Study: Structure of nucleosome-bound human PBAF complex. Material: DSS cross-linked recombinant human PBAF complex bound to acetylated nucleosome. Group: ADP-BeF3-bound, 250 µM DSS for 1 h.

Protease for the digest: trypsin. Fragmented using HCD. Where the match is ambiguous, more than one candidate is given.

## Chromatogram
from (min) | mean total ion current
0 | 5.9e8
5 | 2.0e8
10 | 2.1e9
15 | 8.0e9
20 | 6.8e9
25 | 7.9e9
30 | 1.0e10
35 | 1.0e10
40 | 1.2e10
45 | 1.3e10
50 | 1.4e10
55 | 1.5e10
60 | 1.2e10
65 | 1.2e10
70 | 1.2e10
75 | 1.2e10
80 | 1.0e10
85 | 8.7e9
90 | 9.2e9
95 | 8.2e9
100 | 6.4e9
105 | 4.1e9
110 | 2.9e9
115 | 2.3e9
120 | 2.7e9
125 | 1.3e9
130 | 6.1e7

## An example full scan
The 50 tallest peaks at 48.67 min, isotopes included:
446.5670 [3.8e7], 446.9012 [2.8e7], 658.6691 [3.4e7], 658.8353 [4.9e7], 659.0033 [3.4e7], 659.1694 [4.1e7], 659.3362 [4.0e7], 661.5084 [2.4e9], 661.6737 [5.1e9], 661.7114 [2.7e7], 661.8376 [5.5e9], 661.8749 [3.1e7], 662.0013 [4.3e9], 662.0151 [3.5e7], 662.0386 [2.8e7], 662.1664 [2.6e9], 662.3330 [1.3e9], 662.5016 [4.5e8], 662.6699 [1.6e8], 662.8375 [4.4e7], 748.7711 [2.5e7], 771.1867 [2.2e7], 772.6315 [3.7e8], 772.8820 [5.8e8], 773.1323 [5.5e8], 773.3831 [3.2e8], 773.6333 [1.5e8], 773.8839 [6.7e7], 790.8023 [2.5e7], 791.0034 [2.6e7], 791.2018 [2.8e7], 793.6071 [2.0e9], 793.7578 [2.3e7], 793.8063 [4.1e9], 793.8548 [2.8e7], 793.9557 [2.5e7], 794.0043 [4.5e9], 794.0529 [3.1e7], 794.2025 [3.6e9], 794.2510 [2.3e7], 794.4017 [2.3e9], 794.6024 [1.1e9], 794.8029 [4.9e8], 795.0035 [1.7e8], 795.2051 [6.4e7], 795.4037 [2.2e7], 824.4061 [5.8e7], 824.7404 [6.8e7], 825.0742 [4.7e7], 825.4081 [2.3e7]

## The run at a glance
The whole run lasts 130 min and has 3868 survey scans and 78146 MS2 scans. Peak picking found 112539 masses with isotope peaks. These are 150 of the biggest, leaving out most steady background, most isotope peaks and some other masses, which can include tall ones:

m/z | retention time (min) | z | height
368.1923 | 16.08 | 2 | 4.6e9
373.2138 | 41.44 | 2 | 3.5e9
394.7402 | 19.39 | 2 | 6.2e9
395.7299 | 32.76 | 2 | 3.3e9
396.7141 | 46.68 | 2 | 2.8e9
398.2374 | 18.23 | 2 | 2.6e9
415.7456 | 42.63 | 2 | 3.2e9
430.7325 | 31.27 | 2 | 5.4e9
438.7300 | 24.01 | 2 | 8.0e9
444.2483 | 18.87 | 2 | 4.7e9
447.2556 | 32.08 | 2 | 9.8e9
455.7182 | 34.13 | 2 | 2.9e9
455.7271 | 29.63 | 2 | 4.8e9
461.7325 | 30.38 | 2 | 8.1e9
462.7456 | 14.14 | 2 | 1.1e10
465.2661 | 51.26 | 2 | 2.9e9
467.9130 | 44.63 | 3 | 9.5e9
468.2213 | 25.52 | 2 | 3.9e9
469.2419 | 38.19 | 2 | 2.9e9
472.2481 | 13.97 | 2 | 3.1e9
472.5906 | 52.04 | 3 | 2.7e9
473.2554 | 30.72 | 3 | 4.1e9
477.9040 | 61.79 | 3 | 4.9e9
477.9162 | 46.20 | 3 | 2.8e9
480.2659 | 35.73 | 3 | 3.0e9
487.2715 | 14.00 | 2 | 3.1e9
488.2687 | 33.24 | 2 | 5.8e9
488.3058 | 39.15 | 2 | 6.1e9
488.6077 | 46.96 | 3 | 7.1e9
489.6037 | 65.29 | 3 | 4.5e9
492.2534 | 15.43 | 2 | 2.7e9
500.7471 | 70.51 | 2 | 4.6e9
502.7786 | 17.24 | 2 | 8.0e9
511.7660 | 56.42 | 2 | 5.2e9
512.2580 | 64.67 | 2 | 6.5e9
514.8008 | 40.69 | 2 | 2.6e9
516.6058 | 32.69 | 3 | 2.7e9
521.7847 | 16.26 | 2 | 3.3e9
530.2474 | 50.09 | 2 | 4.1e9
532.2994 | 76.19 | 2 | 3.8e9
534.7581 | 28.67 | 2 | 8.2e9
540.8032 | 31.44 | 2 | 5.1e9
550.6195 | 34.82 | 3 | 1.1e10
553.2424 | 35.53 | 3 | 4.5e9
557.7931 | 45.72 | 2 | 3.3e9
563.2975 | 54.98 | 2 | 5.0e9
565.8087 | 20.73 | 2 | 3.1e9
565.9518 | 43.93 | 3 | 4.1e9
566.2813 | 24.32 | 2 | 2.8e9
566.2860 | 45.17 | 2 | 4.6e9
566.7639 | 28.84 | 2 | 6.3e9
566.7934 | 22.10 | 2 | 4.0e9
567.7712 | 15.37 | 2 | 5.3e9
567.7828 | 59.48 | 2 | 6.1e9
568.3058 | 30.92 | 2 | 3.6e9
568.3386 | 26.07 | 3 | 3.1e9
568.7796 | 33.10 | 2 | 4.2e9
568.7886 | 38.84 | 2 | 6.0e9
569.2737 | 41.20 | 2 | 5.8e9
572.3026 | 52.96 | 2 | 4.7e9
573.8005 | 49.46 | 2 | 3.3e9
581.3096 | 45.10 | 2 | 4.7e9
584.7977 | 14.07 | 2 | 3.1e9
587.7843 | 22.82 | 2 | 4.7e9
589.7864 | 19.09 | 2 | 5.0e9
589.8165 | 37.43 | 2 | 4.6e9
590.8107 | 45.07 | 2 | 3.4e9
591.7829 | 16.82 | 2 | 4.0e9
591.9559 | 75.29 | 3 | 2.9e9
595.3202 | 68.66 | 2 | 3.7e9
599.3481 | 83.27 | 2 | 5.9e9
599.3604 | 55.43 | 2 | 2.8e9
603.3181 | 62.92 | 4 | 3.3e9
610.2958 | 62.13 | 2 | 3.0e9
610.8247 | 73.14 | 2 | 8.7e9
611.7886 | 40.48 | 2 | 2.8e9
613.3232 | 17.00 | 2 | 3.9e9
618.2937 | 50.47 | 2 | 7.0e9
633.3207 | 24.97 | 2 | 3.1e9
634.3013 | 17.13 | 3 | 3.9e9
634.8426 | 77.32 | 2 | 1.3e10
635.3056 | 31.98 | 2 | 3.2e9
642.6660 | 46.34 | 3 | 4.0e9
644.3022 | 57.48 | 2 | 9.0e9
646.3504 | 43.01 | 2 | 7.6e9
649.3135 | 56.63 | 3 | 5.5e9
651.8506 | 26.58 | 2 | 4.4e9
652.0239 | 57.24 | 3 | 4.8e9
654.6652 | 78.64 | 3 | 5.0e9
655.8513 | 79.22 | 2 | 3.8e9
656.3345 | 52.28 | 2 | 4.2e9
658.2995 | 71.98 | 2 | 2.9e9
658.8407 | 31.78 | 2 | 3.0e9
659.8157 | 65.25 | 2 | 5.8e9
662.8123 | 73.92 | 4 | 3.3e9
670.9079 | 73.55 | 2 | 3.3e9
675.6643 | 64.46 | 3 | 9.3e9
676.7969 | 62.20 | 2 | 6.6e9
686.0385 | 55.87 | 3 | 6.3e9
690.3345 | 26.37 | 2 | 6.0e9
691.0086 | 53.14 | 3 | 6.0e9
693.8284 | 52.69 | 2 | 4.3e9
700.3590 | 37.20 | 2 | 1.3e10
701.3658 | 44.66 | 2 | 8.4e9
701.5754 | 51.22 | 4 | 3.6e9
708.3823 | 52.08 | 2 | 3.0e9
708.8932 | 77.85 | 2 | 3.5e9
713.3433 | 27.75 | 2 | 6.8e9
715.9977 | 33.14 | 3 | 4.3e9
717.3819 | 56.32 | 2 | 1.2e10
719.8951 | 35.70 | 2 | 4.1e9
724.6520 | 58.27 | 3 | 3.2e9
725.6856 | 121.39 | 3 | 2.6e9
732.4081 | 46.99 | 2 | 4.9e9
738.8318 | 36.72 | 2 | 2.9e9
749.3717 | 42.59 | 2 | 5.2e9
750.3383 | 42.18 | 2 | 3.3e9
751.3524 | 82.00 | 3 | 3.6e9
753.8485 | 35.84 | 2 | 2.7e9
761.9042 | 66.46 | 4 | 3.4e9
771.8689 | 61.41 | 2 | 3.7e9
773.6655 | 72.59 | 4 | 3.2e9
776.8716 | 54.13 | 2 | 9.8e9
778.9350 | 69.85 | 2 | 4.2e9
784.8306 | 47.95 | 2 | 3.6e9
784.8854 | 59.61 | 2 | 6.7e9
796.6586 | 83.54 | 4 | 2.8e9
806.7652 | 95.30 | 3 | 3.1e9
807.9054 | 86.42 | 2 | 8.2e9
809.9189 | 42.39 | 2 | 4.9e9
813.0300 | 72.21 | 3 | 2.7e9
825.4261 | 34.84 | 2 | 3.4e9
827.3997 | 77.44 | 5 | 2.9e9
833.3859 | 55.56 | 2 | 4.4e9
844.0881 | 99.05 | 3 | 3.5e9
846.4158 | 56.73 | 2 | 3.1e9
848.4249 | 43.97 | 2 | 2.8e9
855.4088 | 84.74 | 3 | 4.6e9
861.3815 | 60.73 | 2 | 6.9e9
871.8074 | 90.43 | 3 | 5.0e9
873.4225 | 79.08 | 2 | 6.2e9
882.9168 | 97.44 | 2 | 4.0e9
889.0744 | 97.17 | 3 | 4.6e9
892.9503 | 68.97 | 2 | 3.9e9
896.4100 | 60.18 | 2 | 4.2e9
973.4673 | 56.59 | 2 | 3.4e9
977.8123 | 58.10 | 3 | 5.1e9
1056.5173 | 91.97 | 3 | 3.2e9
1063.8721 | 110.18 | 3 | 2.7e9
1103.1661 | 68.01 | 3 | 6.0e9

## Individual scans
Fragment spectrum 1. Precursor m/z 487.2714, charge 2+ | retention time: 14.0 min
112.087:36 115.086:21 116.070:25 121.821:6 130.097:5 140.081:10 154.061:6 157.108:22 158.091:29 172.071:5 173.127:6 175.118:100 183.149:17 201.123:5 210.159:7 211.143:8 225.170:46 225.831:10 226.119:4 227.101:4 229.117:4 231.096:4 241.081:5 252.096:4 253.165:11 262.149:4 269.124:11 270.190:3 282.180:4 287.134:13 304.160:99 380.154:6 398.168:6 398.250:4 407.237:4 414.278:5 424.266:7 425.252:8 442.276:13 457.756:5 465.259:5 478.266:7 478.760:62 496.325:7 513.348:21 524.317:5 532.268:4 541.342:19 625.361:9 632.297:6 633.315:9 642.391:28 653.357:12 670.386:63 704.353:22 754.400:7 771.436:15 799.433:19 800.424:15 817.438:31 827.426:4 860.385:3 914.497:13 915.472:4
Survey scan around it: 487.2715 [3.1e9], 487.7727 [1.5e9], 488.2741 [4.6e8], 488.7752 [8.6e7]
Peak assignments:
| m/z | ion |
|---|---|
| 175.118 | y1 |
| 304.160 | y2 |
| 670.386 | b6 |
| 478.760 | precursor-NH3++ |
| 112.087 | immonium R-NH3 |
| 817.438 | y7 |
| 158.091 | y1-NH3 |
| 642.391 | a6 |
| 157.108 | y1-H2O |
| 704.353 | y6 |
| 513.348 | a5 |
| 541.342 | b5 |
| 799.433 | b7 |
| 771.436 | a7 |
| 442.276 | b4 |
| 287.134 | y2-NH3 |
| 653.357 | b6-NH3 |
| 253.165 | b2-NH3 |
| 633.315 | y5 |
| 425.252 | b4-NH3 |
| 424.266 | b4-H2O |
| 478.266 | precursor-H2O++ |
| 173.127 | int. TV-CO |
| 201.123 | int. TV |
| 414.278 | a4 |
| 524.317 | b5-NH3 |
| 229.117 | int. VE |
| 532.268 | y4 |
| 270.190 | b2 |
Ranked matches:
1. RLATVEER, 0.99
Source protein: SWI/SNF-related matrix-associated actin-dependent regulator of chromatin subfamily B member 1 (SMARCB1, Q12824)

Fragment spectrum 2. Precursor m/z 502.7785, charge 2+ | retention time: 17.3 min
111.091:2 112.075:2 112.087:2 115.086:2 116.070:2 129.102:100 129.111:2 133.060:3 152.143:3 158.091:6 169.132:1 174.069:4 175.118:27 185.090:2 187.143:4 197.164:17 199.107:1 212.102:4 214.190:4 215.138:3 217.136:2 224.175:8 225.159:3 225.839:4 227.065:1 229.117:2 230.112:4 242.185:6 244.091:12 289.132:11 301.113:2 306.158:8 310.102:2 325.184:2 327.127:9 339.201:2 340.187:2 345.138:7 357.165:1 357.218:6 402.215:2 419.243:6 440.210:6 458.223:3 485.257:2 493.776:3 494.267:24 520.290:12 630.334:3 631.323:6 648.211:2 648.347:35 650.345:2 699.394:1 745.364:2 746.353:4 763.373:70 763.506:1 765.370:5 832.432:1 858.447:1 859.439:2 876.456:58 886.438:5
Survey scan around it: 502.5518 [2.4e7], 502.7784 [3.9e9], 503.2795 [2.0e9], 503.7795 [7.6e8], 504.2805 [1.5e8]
Peak assignments:
| m/z | ion |
|---|---|
| 763.373 | y6 |
| 876.456 | y7 |
| 648.347 | y5 |
| 175.118 | y1 |
| 494.267 | precursor-NH3++ |
| 520.290 | y4 |
| 244.091 | int. DQ |
| 289.132 | y2-NH3 |
| 327.127 | int. DQT-H2O |
| 306.158 | y2 |
| 224.175 | b2-H2O |
| 345.138 | int. DQT |
| 419.243 | y3 |
| 158.091 | y1-NH3 |
| 631.323 | y5-NH3 |
| 242.185 | b2 |
| 212.102 | int. QT-H2O |
| 214.190 | a2 |
| 187.143 | int. TI-CO |
| 230.112 | int. QT |
| 746.353 | y6-NH3 |
| 225.159 | b2-NH3 |
| 630.334 | y5-H2O |
| 458.223 | int. LDQT |
| 215.138 | int. TI |
| 493.776 | precursor-H2O++ |
| 402.215 | y3-NH3 |
| 859.439 | y7-NH3 |
| 339.201 | b3-H2O |
| 229.117 | int. LD |
| 112.087 | immonium R-NH3 |
| 129.111 | immonium R |
| 745.364 | y6-H2O |
| 340.187 | b3-NH3 |
| 858.447 | y7-H2O |
| 699.394 | b6 |
Ranked matches:
1. KLDQTIMR, 0.99
Source protein: SWI/SNF-related matrix-associated actin-dependent regulator of chromatin subfamily D member 1 (SMARCD1, Q96GM5) (or a close relative)

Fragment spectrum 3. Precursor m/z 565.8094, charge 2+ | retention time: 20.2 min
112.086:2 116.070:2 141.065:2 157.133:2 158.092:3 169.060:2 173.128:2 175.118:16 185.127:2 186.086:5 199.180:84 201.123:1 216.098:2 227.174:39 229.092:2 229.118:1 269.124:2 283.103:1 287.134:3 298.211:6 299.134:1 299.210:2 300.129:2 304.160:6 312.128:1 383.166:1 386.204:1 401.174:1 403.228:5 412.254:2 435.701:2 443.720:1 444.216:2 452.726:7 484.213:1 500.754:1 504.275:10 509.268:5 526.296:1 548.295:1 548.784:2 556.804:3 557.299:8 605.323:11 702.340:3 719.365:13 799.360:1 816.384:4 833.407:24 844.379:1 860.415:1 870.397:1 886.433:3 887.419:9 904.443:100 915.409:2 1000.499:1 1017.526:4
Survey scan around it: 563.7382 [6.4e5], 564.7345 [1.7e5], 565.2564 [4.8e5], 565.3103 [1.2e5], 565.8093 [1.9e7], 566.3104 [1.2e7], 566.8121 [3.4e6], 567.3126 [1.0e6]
Peak assignments:
| m/z | ion |
|---|---|
| 904.443 | y8 |
| 199.180 | a2 |
| 227.174 | b2 |
| 833.407 | y7 |
| 175.118 | y1 |
| 719.365 | y6 |
| 605.323 | y5 |
| 504.275 | y4 |
| 887.419 | y8-NH3 |
| 557.299 | precursor-NH3++ |
| 452.726 | y8++ |
| 298.211 | b3 |
| 304.160 | y2 |
| 403.228 | y3 |
| 509.268 | y9++ |
| 186.086 | int. AN |
| 1017.526 | y9 |
| 816.384 | y7-NH3 |
| 556.804 | precursor-H2O++ |
| 158.092 | y1-NH3 |
| 886.433 | y8-H2O |
| 287.134 | y2-NH3 |
| 702.340 | y6-NH3 |
| 229.092 | int. NN |
| 157.133 | int. IA-CO |
| 185.127 | int. IA |
| 444.216 | y8-NH3++ |
| 216.098 | int. NT |
| 300.129 | int. ANN |
| 412.254 | b4 |
| 112.086 | immonium R-NH3 |
| 173.128 | int. TV-CO |
| 526.296 | b5 |
| 443.720 | y8-H2O++ |
| 1000.499 | y9-NH3 |
| 201.123 | int. TV |
| 386.204 | y3-NH3 |
| 401.174 | int. ANNT |
| 500.754 | y9-NH3++ |
| 229.118 | int. VE |
Ranked matches:
1. LIANNTTVER, 0.99
Source protein: Actin-like protein 6A (ACTL6A, O96019)

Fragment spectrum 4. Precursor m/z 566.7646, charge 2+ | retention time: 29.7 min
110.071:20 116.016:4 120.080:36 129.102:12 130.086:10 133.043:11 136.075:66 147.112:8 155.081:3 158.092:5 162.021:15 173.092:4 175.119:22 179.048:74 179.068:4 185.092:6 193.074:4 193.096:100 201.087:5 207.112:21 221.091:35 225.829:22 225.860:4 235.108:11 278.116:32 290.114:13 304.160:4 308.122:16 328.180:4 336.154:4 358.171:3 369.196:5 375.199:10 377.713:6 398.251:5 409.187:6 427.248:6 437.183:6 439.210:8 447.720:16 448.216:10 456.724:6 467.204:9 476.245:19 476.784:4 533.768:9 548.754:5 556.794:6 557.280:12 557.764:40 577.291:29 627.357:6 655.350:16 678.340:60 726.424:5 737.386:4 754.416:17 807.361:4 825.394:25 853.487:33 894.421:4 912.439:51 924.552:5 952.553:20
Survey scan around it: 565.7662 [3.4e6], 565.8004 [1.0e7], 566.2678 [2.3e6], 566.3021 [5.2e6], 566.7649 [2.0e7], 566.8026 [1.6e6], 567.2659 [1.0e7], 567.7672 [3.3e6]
Peak assignments:
| m/z | ion |
|---|---|
| 193.096 | a2 |
| 136.075 | immonium Y |
| 678.340 | y6 |
| 912.439 | y8 |
| 557.764 | precursor-H2O++ |
| 120.080 | immonium F |
| 221.091 | b2 |
| 577.291 | y5 |
| 175.119 | y1 |
| 207.112 | int. SF-CO |
| 476.245 | y4 |
| 308.122 | b3 |
| 447.720 | y8-H2O++ |
| 290.114 | b3-H2O |
| 235.108 | int. SF |
| 448.216 | y8-NH3++ |
| 375.199 | y3 |
| 437.183 | b4-H2O |
| 456.724 | y8++ |
| 201.087 | int. AE |
| 158.092 | y1-NH3 |
| 894.421 | y8-H2O |
| 304.160 | y2 |
| 336.154 | int. SFT |
| 173.092 | int. TA |
| 155.081 | int. TA-H2O |
| 358.171 | y3-NH3 |
Ranked matches:
1. GYSFTTTAER, 0.99
Source protein: Actin, cytoplasmic 2 (ACTG1, P63261) (or a close relative)

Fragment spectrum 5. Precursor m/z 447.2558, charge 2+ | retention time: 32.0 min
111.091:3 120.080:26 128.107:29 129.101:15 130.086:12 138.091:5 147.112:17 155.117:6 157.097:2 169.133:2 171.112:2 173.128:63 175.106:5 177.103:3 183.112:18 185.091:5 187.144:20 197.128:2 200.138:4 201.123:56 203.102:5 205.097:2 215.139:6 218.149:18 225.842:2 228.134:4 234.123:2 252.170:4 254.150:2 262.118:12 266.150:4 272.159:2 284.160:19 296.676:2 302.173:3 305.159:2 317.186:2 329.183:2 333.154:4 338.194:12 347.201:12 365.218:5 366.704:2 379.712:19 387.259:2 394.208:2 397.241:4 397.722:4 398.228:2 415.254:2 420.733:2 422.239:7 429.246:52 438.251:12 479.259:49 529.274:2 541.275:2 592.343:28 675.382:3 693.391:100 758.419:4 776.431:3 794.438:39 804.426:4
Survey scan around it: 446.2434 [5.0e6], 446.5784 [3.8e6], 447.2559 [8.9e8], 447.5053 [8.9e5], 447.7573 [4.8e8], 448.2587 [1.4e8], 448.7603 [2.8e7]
Peak assignments:
| m/z | ion |
|---|---|
| 693.391 | y7 |
| 173.128 | a2 |
| 201.123 | b2 |
| 479.259 | y5 |
| 794.438 | y8 |
| 592.343 | y6 |
| 120.080 | immonium F |
| 187.144 | int. TL-CO |
| 284.160 | b3-H2O |
| 218.149 | y2 |
| 183.112 | b2-H2O |
| 147.112 | y1 |
| 129.101 | y1-H2O |
| 347.201 | y7++ |
| 130.086 | y1-NH3 |
| 438.251 | precursor-H2O++ |
| 262.118 | int. GGF |
| 338.194 | y7-H2O++ |
| 422.239 | y4 |
| 215.139 | int. TL |
| 185.091 | int. TT-H2O |
| 175.106 | int. TT-CO |
| 203.102 | int. TT |
| 365.218 | y3 |
| 397.722 | y8++ |
| 200.138 | y2-H2O |
| 228.134 | int. LGG |
| 333.154 | int. GGFA |
| 397.241 | b4-H2O |
| 675.382 | y7-H2O |
| 177.103 | int. GF-CO |
| 302.173 | b3 |
| 776.431 | y8-H2O |
| 197.128 | int. TL-H2O |
| 205.097 | int. GF |
| 387.259 | a4 |
| 329.183 | int. TLGG |
| 171.112 | int. LG |
| 296.676 | y6++ |
| 254.150 | int. TLG-H2O |
| 415.254 | b4 |
| 272.159 | int. TLG |
Ranked matches:
1. VTTLGGFAK, 0.99
Source protein: AT-rich interactive domain-containing protein 2 (ARID2, Q68CP9)

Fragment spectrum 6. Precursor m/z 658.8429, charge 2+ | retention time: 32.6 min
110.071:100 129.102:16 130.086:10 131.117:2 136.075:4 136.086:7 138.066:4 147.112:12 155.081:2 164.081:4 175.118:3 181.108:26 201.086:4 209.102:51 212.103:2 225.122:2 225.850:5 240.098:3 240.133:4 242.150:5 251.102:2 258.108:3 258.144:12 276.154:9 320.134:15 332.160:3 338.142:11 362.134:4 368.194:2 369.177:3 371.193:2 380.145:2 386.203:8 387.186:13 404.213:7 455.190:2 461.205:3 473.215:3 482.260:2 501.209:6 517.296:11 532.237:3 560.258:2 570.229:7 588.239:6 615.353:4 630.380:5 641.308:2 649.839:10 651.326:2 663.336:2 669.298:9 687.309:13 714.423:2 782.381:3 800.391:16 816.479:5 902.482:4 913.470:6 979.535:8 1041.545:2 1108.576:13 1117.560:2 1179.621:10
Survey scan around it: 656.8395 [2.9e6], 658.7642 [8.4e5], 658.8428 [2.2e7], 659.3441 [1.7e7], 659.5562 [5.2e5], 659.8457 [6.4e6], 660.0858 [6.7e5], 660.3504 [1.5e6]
Peak assignments:
| m/z | ion |
|---|---|
| 110.071 | immonium H |
| 209.102 | b2 |
| 181.108 | a2 |
| 129.102 | y1-H2O |
| 800.391 | b7 |
| 320.134 | b3-H2O |
| 1108.576 | y9 |
| 387.186 | y3-NH3 |
| 687.309 | b6 |
| 258.144 | y2-H2O |
| 147.112 | y1 |
| 517.296 | y4 |
| 338.142 | b3 |
| 130.086 | y1-NH3 |
| 649.839 | precursor-H2O++ |
| 1179.621 | y10 |
| 669.298 | b6-H2O |
| 276.154 | y2 |
| 386.203 | y3-H2O |
| 979.535 | y8 |
| 570.229 | b5-H2O |
| 404.213 | y3 |
| 501.209 | b4 |
| 588.239 | b5 |
| 913.470 | b8 |
| 242.150 | int. LQ |
| 816.479 | y7 |
| 630.380 | y5 |
| 362.134 | int. EYS-H2O |
| 201.086 | int. AE |
| 136.075 | immonium Y |
| 258.108 | int. QE |
| 473.215 | a4 |
| 240.098 | int. QE-H2O |
| 782.381 | b7-H2O |
| 371.193 | int. LQE |
| 380.145 | int. EYS |
| 251.102 | int. YS |
Ranked matches:
1. HAEYSVILQEK, 0.99
Source protein: PHD finger protein 10 (PHF10, Q8WUB8)

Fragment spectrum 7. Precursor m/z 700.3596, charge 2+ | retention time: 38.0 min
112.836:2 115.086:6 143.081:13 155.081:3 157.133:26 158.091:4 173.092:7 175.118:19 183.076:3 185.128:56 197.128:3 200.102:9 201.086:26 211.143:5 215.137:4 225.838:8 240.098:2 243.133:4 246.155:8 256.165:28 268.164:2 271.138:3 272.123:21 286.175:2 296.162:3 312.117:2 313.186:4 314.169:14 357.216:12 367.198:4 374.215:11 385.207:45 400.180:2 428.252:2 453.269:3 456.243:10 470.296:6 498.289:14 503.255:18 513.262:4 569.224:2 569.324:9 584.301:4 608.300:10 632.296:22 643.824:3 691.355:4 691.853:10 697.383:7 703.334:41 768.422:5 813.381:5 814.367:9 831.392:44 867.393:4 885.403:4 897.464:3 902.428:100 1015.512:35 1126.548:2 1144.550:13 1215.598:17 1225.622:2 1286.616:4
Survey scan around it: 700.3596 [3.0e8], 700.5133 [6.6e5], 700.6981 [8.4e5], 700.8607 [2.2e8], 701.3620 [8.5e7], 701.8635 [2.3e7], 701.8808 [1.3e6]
Peak assignments:
| m/z | ion |
|---|---|
| 902.428 | y8 |
| 185.128 | b2 |
| 385.207 | b4 |
| 831.392 | y7 |
| 703.334 | y6 |
| 1015.512 | y9 |
| 256.165 | b3 |
| 201.086 | int. AE |
| 157.133 | a2 |
| 632.296 | y5 |
| 272.123 | int. AAE |
| 175.118 | y1 |
| 503.255 | y4 |
| 1215.598 | y11 |
| 498.289 | b5 |
| 314.169 | int. AEI |
| 1144.550 | y10 |
| 143.081 | int. AA |
| 374.215 | y3 |
| 608.300 | y11++ |
| 691.853 | precursor-NH3++ |
| 569.324 | b6 |
| 814.367 | y7-NH3 |
| 200.102 | int. AQ |
| 246.155 | y2 |
| 697.383 | b7 |
| 173.092 | int. AE-CO |
| 470.296 | a5 |
| 115.086 | int. AA-CO |
| 768.422 | b8 |
| 813.381 | y7-H2O |
| 885.403 | y8-NH3 |
| 367.198 | b4-H2O |
| 1286.616 | y12 |
| 158.091 | y1-NH3 |
| 691.355 | precursor-H2O++ |
| 215.137 | int. EI-CO |
| 313.186 | int. IAQ |
| 243.133 | int. EI |
| 183.076 | int. AE-H2O |
| 897.464 | b9 |
| 643.824 | y12++ |
| 271.138 | int. AQA |
| 400.180 | int. AQAE |
| 1126.548 | y10-H2O |
Ranked matches:
1. IAAEIAQAEEQAR, 0.99
Source protein: SWI/SNF-related matrix-associated actin-dependent regulator of chromatin subfamily E member 1 (SMARCE1, Q969G3)

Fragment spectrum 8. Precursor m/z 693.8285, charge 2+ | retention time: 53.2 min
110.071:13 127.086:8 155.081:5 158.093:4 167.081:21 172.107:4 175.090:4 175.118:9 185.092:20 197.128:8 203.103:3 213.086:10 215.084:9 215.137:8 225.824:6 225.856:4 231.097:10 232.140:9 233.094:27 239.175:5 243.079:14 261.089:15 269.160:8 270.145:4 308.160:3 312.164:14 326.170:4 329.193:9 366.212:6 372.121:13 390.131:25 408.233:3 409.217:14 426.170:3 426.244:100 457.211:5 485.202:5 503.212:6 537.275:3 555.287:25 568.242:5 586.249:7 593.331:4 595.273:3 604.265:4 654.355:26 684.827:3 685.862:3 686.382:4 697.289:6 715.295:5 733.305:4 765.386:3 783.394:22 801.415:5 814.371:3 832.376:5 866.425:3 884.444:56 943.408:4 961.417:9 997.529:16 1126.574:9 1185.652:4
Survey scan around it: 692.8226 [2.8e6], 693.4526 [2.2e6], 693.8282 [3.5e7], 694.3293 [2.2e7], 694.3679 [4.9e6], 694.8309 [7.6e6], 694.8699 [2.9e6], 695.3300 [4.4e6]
Peak assignments:
| m/z | ion |
|---|---|
| 426.244 | y4 |
| 884.444 | y8 |
| 233.094 | a2 |
| 654.355 | y6 |
| 555.287 | y5 |
| 390.131 | b3 |
| 783.394 | y7 |
| 997.529 | y9 |
| 261.089 | b2 |
| 409.217 | y4-NH3 |
| 312.164 | y3-NH3 |
| 243.079 | b2-H2O |
| 372.121 | b3-H2O |
| 213.086 | int. TE-H2O |
| 231.097 | int. TE |
| 175.118 | y1 |
| 961.417 | b8 |
| 232.140 | y2 |
| 1126.574 | y10 |
| 329.193 | y3 |
| 215.137 | int. IT |
| 197.128 | int. IT-H2O |
| 127.086 | int. PG-CO |
| 586.249 | b5-H2O |
| 503.212 | b4 |
| 485.202 | b4-H2O |
| 155.081 | int. PG |
| 715.295 | b6-H2O |
| 832.376 | b7 |
| 326.170 | int. VEP |
| 604.265 | b5 |
| 943.408 | b8-H2O |
| 733.305 | b6 |
| 158.093 | y1-NH3 |
| 814.371 | b7-H2O |
| 537.275 | y5-H2O |
| 408.233 | y4-H2O |
| 308.160 | int. VEP-H2O |
| 765.386 | y7-H2O |
| 203.103 | int. TE-CO |
| 866.425 | y8-H2O |
| 684.827 | precursor-H2O++ |
Ranked matches:
1. EMEITEVEPPGR, 0.99
Source protein: Bromodomain-containing protein 7 (BRD7, Q9NPI1)

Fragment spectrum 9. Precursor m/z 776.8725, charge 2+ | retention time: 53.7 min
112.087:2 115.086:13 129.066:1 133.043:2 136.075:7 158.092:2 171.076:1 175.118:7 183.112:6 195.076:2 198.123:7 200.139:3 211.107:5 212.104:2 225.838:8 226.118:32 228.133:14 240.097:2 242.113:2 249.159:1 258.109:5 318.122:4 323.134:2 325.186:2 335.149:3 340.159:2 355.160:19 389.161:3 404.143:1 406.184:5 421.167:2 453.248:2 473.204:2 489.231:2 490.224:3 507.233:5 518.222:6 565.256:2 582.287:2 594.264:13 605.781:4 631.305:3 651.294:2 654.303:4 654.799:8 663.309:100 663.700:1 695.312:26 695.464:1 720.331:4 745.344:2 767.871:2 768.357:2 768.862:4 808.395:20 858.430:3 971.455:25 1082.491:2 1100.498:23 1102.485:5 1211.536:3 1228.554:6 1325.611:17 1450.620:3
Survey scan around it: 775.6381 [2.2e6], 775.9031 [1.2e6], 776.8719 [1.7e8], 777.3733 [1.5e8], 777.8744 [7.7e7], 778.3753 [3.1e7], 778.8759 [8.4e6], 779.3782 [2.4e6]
Peak assignments:
| m/z | ion |
|---|---|
| 663.309 | y11++ |
| 226.118 | int. PQ |
| 695.312 | y6 |
| 971.455 | y8 |
| 1100.498 | y9 |
| 808.395 | y7 |
| 355.160 | int. PQE |
| 1325.611 | y11 |
| 228.133 | b2 |
| 594.264 | y5 |
| 654.799 | y11-NH3++ |
| 175.118 | y1 |
| 198.123 | int. PQ-CO |
| 136.075 | immonium Y |
| 518.222 | int. PQEY |
| 1228.554 | y10 |
| 406.184 | y3 |
| 258.109 | int. QE |
| 211.107 | b2-NH3 |
| 507.233 | y4 |
| 318.122 | y2-NH3 |
| 605.781 | y10-H2O++ |
| 768.862 | precursor-NH3++ M+1 |
| 654.303 | y11-H2O++ |
| 720.331 | y12++ |
| 858.430 | b7 |
| 631.305 | int. PQEYL |
| 1211.536 | y10-NH3 |
| 389.161 | y3-NH3 |
| 200.139 | a2 |
| 335.149 | y2 |
| 582.287 | b5 |
| 768.357 | precursor-NH3++ |
| 133.043 | immonium C(cam) |
| 1082.491 | y9-H2O |
| 240.097 | int. QE-H2O |
| 745.344 | b6 |
| 112.087 | immonium R-NH3 |
| 421.167 | int. QEY |
| 767.871 | precursor-H2O++ |
| 565.256 | b5-NH3 |
| 158.092 | y1-NH3 |
| 453.248 | b4 |
| 212.104 | int. NP |
| 325.186 | b3 |
| 340.159 | int. NPQ |
Ranked matches:
1. LNPQEYLTSTAC(+57.02)R, 0.99
Source protein: SWI/SNF complex subunit SMARCC1 (SMARCC1, Q92922) (or a close relative)

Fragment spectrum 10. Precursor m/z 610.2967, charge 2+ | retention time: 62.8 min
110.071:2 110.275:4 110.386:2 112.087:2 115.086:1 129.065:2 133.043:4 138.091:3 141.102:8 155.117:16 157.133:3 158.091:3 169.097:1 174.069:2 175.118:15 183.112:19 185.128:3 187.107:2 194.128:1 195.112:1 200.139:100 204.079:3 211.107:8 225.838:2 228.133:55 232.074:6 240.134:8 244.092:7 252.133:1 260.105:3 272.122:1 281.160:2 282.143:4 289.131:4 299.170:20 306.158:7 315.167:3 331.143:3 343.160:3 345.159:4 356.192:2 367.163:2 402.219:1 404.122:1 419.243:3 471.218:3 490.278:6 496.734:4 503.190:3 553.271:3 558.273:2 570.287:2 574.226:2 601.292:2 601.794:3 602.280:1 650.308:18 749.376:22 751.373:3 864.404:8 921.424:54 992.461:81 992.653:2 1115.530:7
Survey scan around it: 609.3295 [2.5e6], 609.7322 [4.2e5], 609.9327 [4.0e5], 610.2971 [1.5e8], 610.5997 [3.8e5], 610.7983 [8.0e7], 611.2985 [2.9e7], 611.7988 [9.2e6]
Peak assignments:
| m/z | ion |
|---|---|
| 200.139 | a2 |
| 992.461 | y9 |
| 228.133 | b2 |
| 921.424 | y8 |
| 749.376 | y6 |
| 299.170 | b3 |
| 650.308 | y5 |
| 175.118 | y1 |
| 864.404 | y7 |
| 211.107 | b2-NH3 |
| 244.092 | int. AGD |
| 306.158 | y2 |
| 232.074 | int. C(+57.02)A |
| 490.278 | y4 |
| 282.143 | b3-NH3 |
| 289.131 | y2-NH3 |
| 133.043 | immonium C(cam) |
| 496.734 | y9++ |
| 345.159 | int. C(+57.02)AI |
| 331.143 | int. VC(+57.02)A |
| 419.243 | y3 |
| 553.271 | y10++ |
| 185.128 | int. LA |
| 158.091 | y1-NH3 |
| 204.079 | int. C(+57.02)A-CO |
| 601.794 | precursor-H2O++ M+1 |
| 260.105 | int. VC(+57.02) |
| 471.218 | b5 |
| 343.160 | int. AGDV |
| 157.133 | int. LA-CO |
| 281.160 | b3-H2O |
| 601.292 | precursor-H2O++ |
| 570.287 | b6 |
| 129.065 | int. AG |
| 356.192 | b4 |
| 112.087 | immonium R-NH3 |
| 402.219 | y3-NH3 |
| 272.122 | int. GDV |
Ranked matches:
1. NLAGDVC(+57.02)AIMR, 0.99
Source protein: SWI/SNF complex subunit SMARCC2 (SMARCC2, Q8TAQ2)

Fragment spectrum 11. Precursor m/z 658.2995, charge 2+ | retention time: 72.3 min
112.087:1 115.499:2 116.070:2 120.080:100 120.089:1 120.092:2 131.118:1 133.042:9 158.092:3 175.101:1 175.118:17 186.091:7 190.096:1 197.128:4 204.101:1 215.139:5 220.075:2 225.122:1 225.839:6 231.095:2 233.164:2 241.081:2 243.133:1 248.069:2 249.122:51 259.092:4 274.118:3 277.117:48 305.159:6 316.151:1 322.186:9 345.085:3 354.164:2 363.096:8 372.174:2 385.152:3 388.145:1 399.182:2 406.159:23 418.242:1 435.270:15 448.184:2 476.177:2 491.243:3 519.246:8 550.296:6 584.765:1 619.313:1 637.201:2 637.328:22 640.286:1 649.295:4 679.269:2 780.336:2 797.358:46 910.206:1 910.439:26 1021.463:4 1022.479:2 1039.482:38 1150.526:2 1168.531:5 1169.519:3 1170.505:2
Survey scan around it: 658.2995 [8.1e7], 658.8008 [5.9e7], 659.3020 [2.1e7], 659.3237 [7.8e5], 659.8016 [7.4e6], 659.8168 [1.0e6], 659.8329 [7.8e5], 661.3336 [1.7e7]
Peak assignments:
| m/z | ion |
|---|---|
| 120.080 | immonium F |
| 249.122 | a2 |
| 277.117 | b2 |
| 797.358 | y6 |
| 1039.482 | y8 |
| 910.439 | y7 |
| 406.159 | b3 |
| 637.328 | y5 |
| 175.118 | y1 |
| 435.270 | y3 |
| 133.042 | immonium C(cam) |
| 322.186 | y2 |
| 363.096 | int. C(+57.02)SD |
| 519.246 | b4 |
| 550.296 | y4 |
| 305.159 | y2-NH3 |
| 1168.531 | y9 |
| 215.139 | int. EL-CO |
| 649.295 | precursor-H2O++ |
| 259.092 | int. EE |
| 158.092 | y1-NH3 |
| 345.085 | int. C(+57.02)SD-H2O |
| 274.118 | int. LC(+57.02) |
| 476.177 | int. LC(+57.02)SD |
| 399.182 | y6++ |
| 679.269 | b5 |
| 241.081 | int. EE-H2O |
| 372.174 | int. EEL |
| 231.095 | int. EE-CO |
| 780.336 | y6-NH3 |
| 354.164 | int. EEL-H2O |
| 248.069 | int. C(+57.02)S |
| 220.075 | int. C(+57.02)S-CO |
| 112.087 | immonium R-NH3 |
| 225.122 | int. EL-H2O |
| 619.313 | y5-H2O |
| 418.242 | y3-NH3 |
| 584.765 | y9++ |
| 316.151 | int. SDL |
| 243.133 | int. EL |
| 388.145 | b3-H2O |
Ranked matches:
1. FEELC(+57.02)SDLFR, 0.99
Source protein: Heat shock 70 kDa protein 1A (HSPA1A, P0DMV8) (or a close relative)

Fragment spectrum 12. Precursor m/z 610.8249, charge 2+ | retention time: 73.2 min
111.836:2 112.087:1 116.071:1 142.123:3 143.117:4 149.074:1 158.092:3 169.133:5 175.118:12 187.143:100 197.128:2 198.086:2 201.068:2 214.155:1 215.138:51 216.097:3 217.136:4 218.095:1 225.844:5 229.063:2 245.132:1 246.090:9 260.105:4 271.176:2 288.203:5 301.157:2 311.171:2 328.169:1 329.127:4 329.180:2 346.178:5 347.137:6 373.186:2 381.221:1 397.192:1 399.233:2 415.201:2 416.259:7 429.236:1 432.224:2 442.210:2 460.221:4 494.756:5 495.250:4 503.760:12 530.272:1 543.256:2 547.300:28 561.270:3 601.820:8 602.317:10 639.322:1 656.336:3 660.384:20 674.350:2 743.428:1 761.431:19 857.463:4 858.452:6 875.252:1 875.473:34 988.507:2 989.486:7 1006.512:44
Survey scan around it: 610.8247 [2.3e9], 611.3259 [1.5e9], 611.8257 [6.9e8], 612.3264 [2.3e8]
Peak assignments:
| m/z | ion |
|---|---|
| 187.143 | a2 |
| 215.138 | b2 |
| 1006.512 | y8 |
| 875.473 | y7 |
| 547.300 | y4 |
| 660.384 | y5 |
| 761.431 | y6 |
| 503.760 | y8++ |
| 175.118 | y1 |
| 602.317 | precursor-NH3++ |
| 246.090 | int. MN |
| 601.820 | precursor-H2O++ |
| 416.259 | y3 |
| 989.486 | y8-NH3 |
| 858.452 | y7-NH3 |
| 347.137 | int. MNT |
| 494.756 | y8-H2O++ |
| 346.178 | b3 |
| 288.203 | y2 |
| 460.221 | b4 |
| 329.127 | int. MNT-H2O |
| 857.463 | y7-H2O |
| 260.105 | int. MQ |
| 495.250 | y8-NH3++ |
| 217.136 | int. LM-CO |
| 216.097 | int. NT |
| 158.092 | y1-NH3 |
| 561.270 | b5 |
| 656.336 | b6-H2O |
| 197.128 | b2-H2O |
| 442.210 | b4-H2O |
| 271.176 | y2-NH3 |
| 543.256 | b5-H2O |
| 373.186 | int. IMQ |
| 988.507 | y8-H2O |
| 432.224 | a4 |
| 399.233 | y3-NH3 |
| 329.180 | int. NTI |
| 674.350 | b6 |
| 198.086 | int. NT-H2O |
| 311.171 | int. NTI-H2O |
| 245.132 | int. LM |
| 381.221 | y6++ |
| 112.087 | immonium R-NH3 |
| 530.272 | y4-NH3 |
| 429.236 | y7-H2O++ |
| 218.095 | int. MN-CO |
| 328.169 | b3-H2O |
Ranked matches:
1. TLMNTIMQLR, 0.99
Source protein: SWI/SNF-related matrix-associated actin-dependent regulator of chromatin subfamily A member 4 (SMARCA4, P51532) (or a close relative)

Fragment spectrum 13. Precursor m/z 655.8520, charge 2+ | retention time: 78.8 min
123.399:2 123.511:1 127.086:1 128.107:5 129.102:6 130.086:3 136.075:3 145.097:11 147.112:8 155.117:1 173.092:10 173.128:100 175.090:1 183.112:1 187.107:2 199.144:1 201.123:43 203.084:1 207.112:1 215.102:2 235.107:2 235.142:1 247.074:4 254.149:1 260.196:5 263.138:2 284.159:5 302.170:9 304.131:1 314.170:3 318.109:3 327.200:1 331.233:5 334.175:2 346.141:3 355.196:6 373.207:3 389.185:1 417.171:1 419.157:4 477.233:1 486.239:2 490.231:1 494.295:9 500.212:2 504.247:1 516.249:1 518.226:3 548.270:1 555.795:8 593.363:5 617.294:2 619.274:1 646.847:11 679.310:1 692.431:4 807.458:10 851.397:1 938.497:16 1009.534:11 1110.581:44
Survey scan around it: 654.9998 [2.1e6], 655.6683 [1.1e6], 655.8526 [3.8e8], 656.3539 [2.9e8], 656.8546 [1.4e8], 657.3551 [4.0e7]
Peak assignments:
| m/z | ion |
|---|---|
| 173.128 | a2 |
| 1110.581 | y10 |
| 201.123 | b2 |
| 938.497 | y8 |
| 145.097 | int. TA-CO |
| 1009.534 | y9 |
| 646.847 | precursor-H2O++ |
| 807.458 | y7 |
| 173.092 | int. TA |
| 494.295 | y4 |
| 302.170 | b3 |
| 555.795 | y10++ |
| 147.112 | y1 |
| 129.102 | y1-H2O |
| 355.196 | b4-H2O |
| 593.363 | y5 |
| 331.233 | y3 |
| 284.159 | b3-H2O |
| 260.196 | y2 |
| 419.157 | int. TAMD |
| 692.431 | y6 |
| 247.074 | int. MD |
| 130.086 | y1-NH3 |
| 373.207 | b4 |
| 346.141 | int. MDV |
| 318.109 | int. AMD |
| 136.075 | immonium Y |
| 314.170 | int. DVV |
| 235.107 | int. YA |
| 334.175 | int. VYA |
| 215.102 | int. DV |
| 263.138 | int. VY |
| 187.107 | int. DV-CO |
| 486.239 | b5-H2O |
| 183.112 | b2-H2O |
| 203.084 | int. AM |
| 175.090 | int. AM-CO |
| 199.144 | int. VV |
| 304.131 | int. TAM |
| 504.247 | b5 |
| 235.142 | int. VY-CO |
| 619.274 | b6 |
| 207.112 | int. YA-CO |
| 477.233 | int. DVVY |
Ranked matches:
1. TVTAMDVVYALK, 0.99
Source protein: Histone H4 (H4C1, P62805)

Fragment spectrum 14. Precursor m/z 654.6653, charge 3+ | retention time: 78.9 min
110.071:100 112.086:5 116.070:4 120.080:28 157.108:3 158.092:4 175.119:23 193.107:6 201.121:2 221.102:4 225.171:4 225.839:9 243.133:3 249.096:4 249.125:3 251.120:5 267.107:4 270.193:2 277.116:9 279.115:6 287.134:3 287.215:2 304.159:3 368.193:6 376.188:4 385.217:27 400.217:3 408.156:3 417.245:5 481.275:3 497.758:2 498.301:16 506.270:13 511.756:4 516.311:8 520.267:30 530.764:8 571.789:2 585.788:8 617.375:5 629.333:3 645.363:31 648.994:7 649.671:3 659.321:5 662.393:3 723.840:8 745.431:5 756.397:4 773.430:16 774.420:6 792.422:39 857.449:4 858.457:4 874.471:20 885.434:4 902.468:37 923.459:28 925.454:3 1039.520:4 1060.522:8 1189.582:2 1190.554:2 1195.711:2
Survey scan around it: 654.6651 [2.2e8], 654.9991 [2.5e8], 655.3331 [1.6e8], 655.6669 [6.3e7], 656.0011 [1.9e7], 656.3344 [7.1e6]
Peak assignments:
| m/z | ion |
|---|---|
| 110.071 | immonium H |
| 792.422 | y6 |
| 902.468 | b7 |
| 645.363 | b5 |
| 520.267 | b8++ |
| 923.459 | y7 |
| 120.080 | immonium F |
| 385.217 | b3 |
| 175.119 | y1 |
| 874.471 | a7 |
| 498.301 | b4 |
| 773.430 | b6 |
| 277.116 | int. FE |
| 516.311 | y4 |
| 530.764 | y8++ |
| 723.840 | b11++ |
| 1060.522 | y8 |
| 585.788 | b9++ |
| 648.994 | precursor-NH3+++ |
| 279.115 | int. MF |
| 774.420 | y6-H2O |
| 368.193 | b3-NH3 |
| 659.321 | b10++ |
| 745.431 | a6 |
| 617.375 | a5 |
| 417.245 | y3 |
| 251.120 | int. MF-CO |
| 112.086 | immonium R-NH3 |
| 756.397 | b6-NH3 |
| 267.107 | int. EH |
| 1039.520 | b8 |
| 249.096 | int. EH-H2O |
| 885.434 | b7-NH3 |
| 511.756 | b8-NH3++ |
| 158.092 | y1-NH3 |
| 376.188 | int. DLF |
| 481.275 | b4-NH3 |
| 400.217 | y3-NH3 |
| 157.108 | y1-H2O |
| 287.134 | y2-NH3 |
| 243.133 | int. LE |
| 408.156 | int. MFE |
| 304.159 | y2 |
| 249.125 | int. FE-CO |
| 270.193 | b2 |
Ranked matches:
1. RLDLFQEHMFEVLER, 0.99
Source protein: Protein polybromo-1 (PBRM1, Q86U86)

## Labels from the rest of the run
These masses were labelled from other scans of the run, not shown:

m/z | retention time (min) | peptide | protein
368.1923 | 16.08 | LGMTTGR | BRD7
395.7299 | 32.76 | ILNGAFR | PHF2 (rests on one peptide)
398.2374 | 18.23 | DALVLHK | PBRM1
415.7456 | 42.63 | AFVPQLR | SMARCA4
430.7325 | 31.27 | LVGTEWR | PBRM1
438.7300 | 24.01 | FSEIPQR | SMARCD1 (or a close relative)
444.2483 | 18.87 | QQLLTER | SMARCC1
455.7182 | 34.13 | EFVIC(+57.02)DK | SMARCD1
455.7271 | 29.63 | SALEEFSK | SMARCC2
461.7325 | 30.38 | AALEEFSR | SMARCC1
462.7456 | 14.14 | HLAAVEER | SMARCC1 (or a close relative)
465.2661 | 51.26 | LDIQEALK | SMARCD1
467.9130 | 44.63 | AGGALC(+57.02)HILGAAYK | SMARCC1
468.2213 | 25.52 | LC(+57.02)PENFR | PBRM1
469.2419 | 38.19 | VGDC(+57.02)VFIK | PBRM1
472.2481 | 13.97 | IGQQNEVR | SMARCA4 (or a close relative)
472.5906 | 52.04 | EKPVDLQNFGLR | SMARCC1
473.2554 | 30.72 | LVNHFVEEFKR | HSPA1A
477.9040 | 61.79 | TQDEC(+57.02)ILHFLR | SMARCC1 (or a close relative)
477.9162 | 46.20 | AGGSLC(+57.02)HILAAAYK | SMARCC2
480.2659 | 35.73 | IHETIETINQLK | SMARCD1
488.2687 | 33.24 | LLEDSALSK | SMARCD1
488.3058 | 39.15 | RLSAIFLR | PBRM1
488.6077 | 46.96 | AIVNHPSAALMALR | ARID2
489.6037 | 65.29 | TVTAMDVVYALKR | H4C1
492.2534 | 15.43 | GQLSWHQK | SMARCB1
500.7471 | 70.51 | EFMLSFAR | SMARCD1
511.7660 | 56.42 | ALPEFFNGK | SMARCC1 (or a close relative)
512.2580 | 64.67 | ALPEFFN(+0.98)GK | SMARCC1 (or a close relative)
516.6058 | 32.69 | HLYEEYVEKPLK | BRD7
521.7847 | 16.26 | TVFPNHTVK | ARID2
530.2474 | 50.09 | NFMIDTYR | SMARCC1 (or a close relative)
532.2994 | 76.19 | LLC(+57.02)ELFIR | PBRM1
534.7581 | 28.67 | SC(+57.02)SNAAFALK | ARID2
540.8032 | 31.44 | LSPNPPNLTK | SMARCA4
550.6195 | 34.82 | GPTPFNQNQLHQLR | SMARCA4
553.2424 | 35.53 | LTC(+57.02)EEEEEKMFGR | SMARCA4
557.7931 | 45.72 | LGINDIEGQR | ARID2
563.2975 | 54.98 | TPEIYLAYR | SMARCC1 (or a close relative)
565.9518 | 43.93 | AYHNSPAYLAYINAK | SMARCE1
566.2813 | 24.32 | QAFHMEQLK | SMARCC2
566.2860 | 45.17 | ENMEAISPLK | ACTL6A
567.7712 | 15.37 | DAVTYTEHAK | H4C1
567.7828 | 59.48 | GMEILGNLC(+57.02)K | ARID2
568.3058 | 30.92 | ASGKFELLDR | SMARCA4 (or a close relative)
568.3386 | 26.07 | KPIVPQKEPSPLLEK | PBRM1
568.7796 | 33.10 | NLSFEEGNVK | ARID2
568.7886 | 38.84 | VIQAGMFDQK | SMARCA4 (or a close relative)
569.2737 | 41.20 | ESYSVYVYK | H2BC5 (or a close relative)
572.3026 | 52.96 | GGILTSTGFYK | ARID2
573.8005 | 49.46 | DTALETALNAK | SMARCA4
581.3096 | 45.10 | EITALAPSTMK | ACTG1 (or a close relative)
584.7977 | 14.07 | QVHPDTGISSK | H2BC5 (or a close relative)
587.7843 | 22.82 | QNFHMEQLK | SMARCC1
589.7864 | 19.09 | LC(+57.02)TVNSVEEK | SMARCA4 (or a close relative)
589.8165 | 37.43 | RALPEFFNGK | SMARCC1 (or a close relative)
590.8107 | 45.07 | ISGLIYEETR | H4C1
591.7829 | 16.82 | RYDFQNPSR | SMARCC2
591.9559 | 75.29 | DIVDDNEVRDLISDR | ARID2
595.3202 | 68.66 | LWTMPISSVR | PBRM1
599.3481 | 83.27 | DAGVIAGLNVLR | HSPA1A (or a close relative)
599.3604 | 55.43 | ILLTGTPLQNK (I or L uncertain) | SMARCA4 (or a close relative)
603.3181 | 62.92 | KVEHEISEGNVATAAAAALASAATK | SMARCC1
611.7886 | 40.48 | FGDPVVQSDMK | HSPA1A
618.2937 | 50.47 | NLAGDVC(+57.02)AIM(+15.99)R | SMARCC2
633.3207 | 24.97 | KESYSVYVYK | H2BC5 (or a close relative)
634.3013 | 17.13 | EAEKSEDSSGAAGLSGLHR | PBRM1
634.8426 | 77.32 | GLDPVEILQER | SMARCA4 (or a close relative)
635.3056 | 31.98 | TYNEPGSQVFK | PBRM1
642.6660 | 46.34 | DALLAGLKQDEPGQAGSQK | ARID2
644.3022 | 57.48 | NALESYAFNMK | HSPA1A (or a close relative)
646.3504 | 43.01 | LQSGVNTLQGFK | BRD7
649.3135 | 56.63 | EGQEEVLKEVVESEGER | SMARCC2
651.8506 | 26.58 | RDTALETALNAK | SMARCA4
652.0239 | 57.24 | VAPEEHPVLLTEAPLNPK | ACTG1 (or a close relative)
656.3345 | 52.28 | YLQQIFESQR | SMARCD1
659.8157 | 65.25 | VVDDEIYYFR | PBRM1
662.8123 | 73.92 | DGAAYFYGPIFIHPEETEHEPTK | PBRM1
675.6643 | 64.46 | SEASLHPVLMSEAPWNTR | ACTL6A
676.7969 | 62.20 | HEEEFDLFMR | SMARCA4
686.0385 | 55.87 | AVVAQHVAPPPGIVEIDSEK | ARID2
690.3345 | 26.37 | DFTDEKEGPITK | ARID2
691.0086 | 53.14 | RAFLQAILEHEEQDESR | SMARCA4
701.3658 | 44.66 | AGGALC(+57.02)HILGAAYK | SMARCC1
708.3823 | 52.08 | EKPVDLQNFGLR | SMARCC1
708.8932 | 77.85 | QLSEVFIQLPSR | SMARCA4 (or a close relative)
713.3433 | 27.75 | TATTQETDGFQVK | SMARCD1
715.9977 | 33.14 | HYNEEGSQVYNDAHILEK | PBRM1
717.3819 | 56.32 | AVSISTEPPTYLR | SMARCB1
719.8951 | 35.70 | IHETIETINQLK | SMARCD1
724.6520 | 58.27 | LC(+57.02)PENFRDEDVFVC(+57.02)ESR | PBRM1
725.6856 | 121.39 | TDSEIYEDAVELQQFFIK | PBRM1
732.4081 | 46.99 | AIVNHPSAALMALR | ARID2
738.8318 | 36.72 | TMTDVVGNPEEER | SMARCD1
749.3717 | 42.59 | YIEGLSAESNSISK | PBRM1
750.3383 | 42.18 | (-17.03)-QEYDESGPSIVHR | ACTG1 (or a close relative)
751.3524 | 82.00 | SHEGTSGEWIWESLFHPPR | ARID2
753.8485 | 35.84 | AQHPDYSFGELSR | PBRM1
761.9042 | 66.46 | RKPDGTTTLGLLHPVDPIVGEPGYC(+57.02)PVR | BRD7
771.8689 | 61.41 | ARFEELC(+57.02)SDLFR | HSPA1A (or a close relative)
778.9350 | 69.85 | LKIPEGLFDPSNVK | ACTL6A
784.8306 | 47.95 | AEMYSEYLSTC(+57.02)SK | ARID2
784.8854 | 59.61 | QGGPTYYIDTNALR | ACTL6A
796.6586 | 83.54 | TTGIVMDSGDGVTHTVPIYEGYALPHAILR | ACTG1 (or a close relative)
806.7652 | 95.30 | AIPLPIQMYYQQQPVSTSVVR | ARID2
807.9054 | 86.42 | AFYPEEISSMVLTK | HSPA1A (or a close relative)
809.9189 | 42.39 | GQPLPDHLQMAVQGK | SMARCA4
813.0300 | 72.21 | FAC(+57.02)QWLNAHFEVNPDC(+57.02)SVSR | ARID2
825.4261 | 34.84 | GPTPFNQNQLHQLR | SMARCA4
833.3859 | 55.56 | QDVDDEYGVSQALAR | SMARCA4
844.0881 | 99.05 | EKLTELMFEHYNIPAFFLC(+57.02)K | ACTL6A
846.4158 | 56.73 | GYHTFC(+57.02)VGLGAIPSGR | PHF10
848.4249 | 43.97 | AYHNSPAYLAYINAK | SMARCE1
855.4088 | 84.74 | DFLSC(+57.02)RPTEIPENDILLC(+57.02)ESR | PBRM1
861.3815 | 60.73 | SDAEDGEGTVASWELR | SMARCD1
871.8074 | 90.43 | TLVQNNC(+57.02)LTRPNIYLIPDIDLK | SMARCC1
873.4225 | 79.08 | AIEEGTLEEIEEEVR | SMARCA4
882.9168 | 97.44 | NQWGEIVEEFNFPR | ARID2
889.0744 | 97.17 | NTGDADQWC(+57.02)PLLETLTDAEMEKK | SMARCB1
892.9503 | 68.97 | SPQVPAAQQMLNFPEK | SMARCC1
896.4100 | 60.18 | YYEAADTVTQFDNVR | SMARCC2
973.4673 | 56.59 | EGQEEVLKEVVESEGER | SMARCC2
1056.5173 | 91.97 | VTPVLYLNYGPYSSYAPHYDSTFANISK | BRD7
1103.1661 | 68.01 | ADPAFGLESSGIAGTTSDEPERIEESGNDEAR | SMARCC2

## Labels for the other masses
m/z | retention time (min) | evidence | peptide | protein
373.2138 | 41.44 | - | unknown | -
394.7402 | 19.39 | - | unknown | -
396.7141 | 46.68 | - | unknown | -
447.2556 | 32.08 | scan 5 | VTTLGGFAK | ARID2
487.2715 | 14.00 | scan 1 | RLATVEER | SMARCB1
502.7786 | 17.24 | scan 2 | KLDQTIMR | SMARCD1 (or a close relative)
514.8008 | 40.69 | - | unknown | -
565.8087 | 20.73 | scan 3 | LIANNTTVER | ACTL6A
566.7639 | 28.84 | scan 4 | GYSFTTTAER | ACTG1 (or a close relative)
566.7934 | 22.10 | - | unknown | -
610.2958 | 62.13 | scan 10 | NLAGDVC(+57.02)AIMR | SMARCC2
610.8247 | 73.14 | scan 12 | TLMNTIMQLR | SMARCA4 (or a close relative)
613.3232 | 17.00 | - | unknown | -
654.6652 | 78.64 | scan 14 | RLDLFQEHMFEVLER | PBRM1
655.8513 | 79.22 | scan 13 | TVTAMDVVYALK | H4C1
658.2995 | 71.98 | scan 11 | FEELC(+57.02)SDLFR | HSPA1A (or a close relative)
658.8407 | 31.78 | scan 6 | HAEYSVILQEK | PHF10
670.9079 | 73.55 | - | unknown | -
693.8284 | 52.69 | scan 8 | EMEITEVEPPGR | BRD7
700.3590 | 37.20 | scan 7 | IAAEIAQAEEQAR | SMARCE1
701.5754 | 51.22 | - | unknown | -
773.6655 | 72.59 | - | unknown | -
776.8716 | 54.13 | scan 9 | LNPQEYLTSTAC(+57.02)R | SMARCC1 (or a close relative)
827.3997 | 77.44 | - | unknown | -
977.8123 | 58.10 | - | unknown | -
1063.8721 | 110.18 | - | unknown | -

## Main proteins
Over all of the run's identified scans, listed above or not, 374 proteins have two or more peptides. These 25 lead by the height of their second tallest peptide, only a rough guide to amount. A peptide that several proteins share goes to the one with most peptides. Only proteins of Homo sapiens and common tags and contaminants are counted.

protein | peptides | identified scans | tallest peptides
SWI/SNF-related matrix-associated actin-dependent regulator of chromatin subfamily A member 4 (SMARCA4, P51532) | 351 | 1824 | 1.3e10 1.1e10 8.7e9
SWI/SNF complex subunit SMARCC1 (SMARCC1, Q92922) | 298 | 1755 | 1.1e10 9.8e9 9.5e9
AT-rich interactive domain-containing protein 2 (ARID2, Q68CP9) | 427 | 1666 | 9.8e9 8.2e9 7.1e9
Heat shock 70 kDa protein 1A (HSPA1A, P0DMV8) | 139 | 612 | 9.0e9 8.2e9 5.9e9
SWI/SNF-related matrix-associated actin-dependent regulator of chromatin subfamily D member 1 (SMARCD1, Q96GM5) | 205 | 991 | 8.3e9 8.0e9 8.0e9
Actin-like protein 6A (ACTL6A, O96019) | 122 | 636 | 9.3e9 6.7e9 5.4e9
SWI/SNF complex subunit SMARCC2 (SMARCC2, Q8TAQ2) | 213 | 931 | 7.0e9 6.0e9 5.5e9
Bromodomain-containing protein 7 (BRD7, Q9NPI1) | 195 | 907 | 7.6e9 6.0e9 5.2e9
Protein polybromo-1 (PBRM1, Q86U86) | 394 | 2162 | 6.1e9 5.8e9 5.4e9
Histone H2B type 1-D (H2BC5, P58876) (or a close relative) | 19 | 193 | 1.1e10 5.8e9 3.8e9
Actin, cytoplasmic 2 (ACTG1, P63261) | 105 | 486 | 6.3e9 4.8e9 4.7e9
SWI/SNF-related matrix-associated actin-dependent regulator of chromatin subfamily B member 1 (SMARCB1, Q12824) | 102 | 650 | 1.2e10 4.6e9 3.1e9
Histone H4 (H4C1, P62805) | 38 | 217 | 5.3e9 4.5e9 3.8e9
SWI/SNF-related matrix-associated actin-dependent regulator of chromatin subfamily E member 1 (SMARCE1, Q969G3) | 113 | 517 | 1.3e10 4.1e9 2.9e9
Importin subunit alpha-1 (KPNA2, P52292) | 33 | 197 | 3.7e9 3.5e9 2.8e9
PHD finger protein 10 (PHF10, Q8WUB8) | 104 | 350 | 4.4e9 3.1e9 3.0e9
B-cell CLL/lymphoma 7 protein family member A (BCL7A, Q4VC05) | 33 | 153 | 2.8e9 2.1e9 7.0e8
Histone H2A type 1-B/E (H2AC4, P04908) (or a close relative) | 33 | 175 | 1.4e10 2.0e9 1.8e9
Tubulin beta chain (TUBB, P07437) | 72 | 281 | 2.0e9 1.8e9 1.6e9
Tubulin alpha-1B chain (TUBA1B, P68363) (or a close relative) | 86 | 309 | 2.3e9 1.7e9 1.6e9
RuvB-like 1 (RUVBL1, Q9Y265) | 51 | 149 | 1.8e9 1.5e9 9.4e8
RuvB-like 2 (RUVBL2, Q9Y230) | 54 | 134 | 1.8e9 1.5e9 1.3e9
Histone H3.1 (H3C1, P68431) | 30 | 67 | 2.1e9 1.2e9 1.6e8
SAGA-associated factor 29 (SGF29, Q96ES7) | 36 | 104 | 1.3e9 1.1e9 5.6e8
Transcriptional adapter 2-beta (TADA2B, Q86TJ2) | 39 | 95 | 1.5e9 9.5e8 9.2e8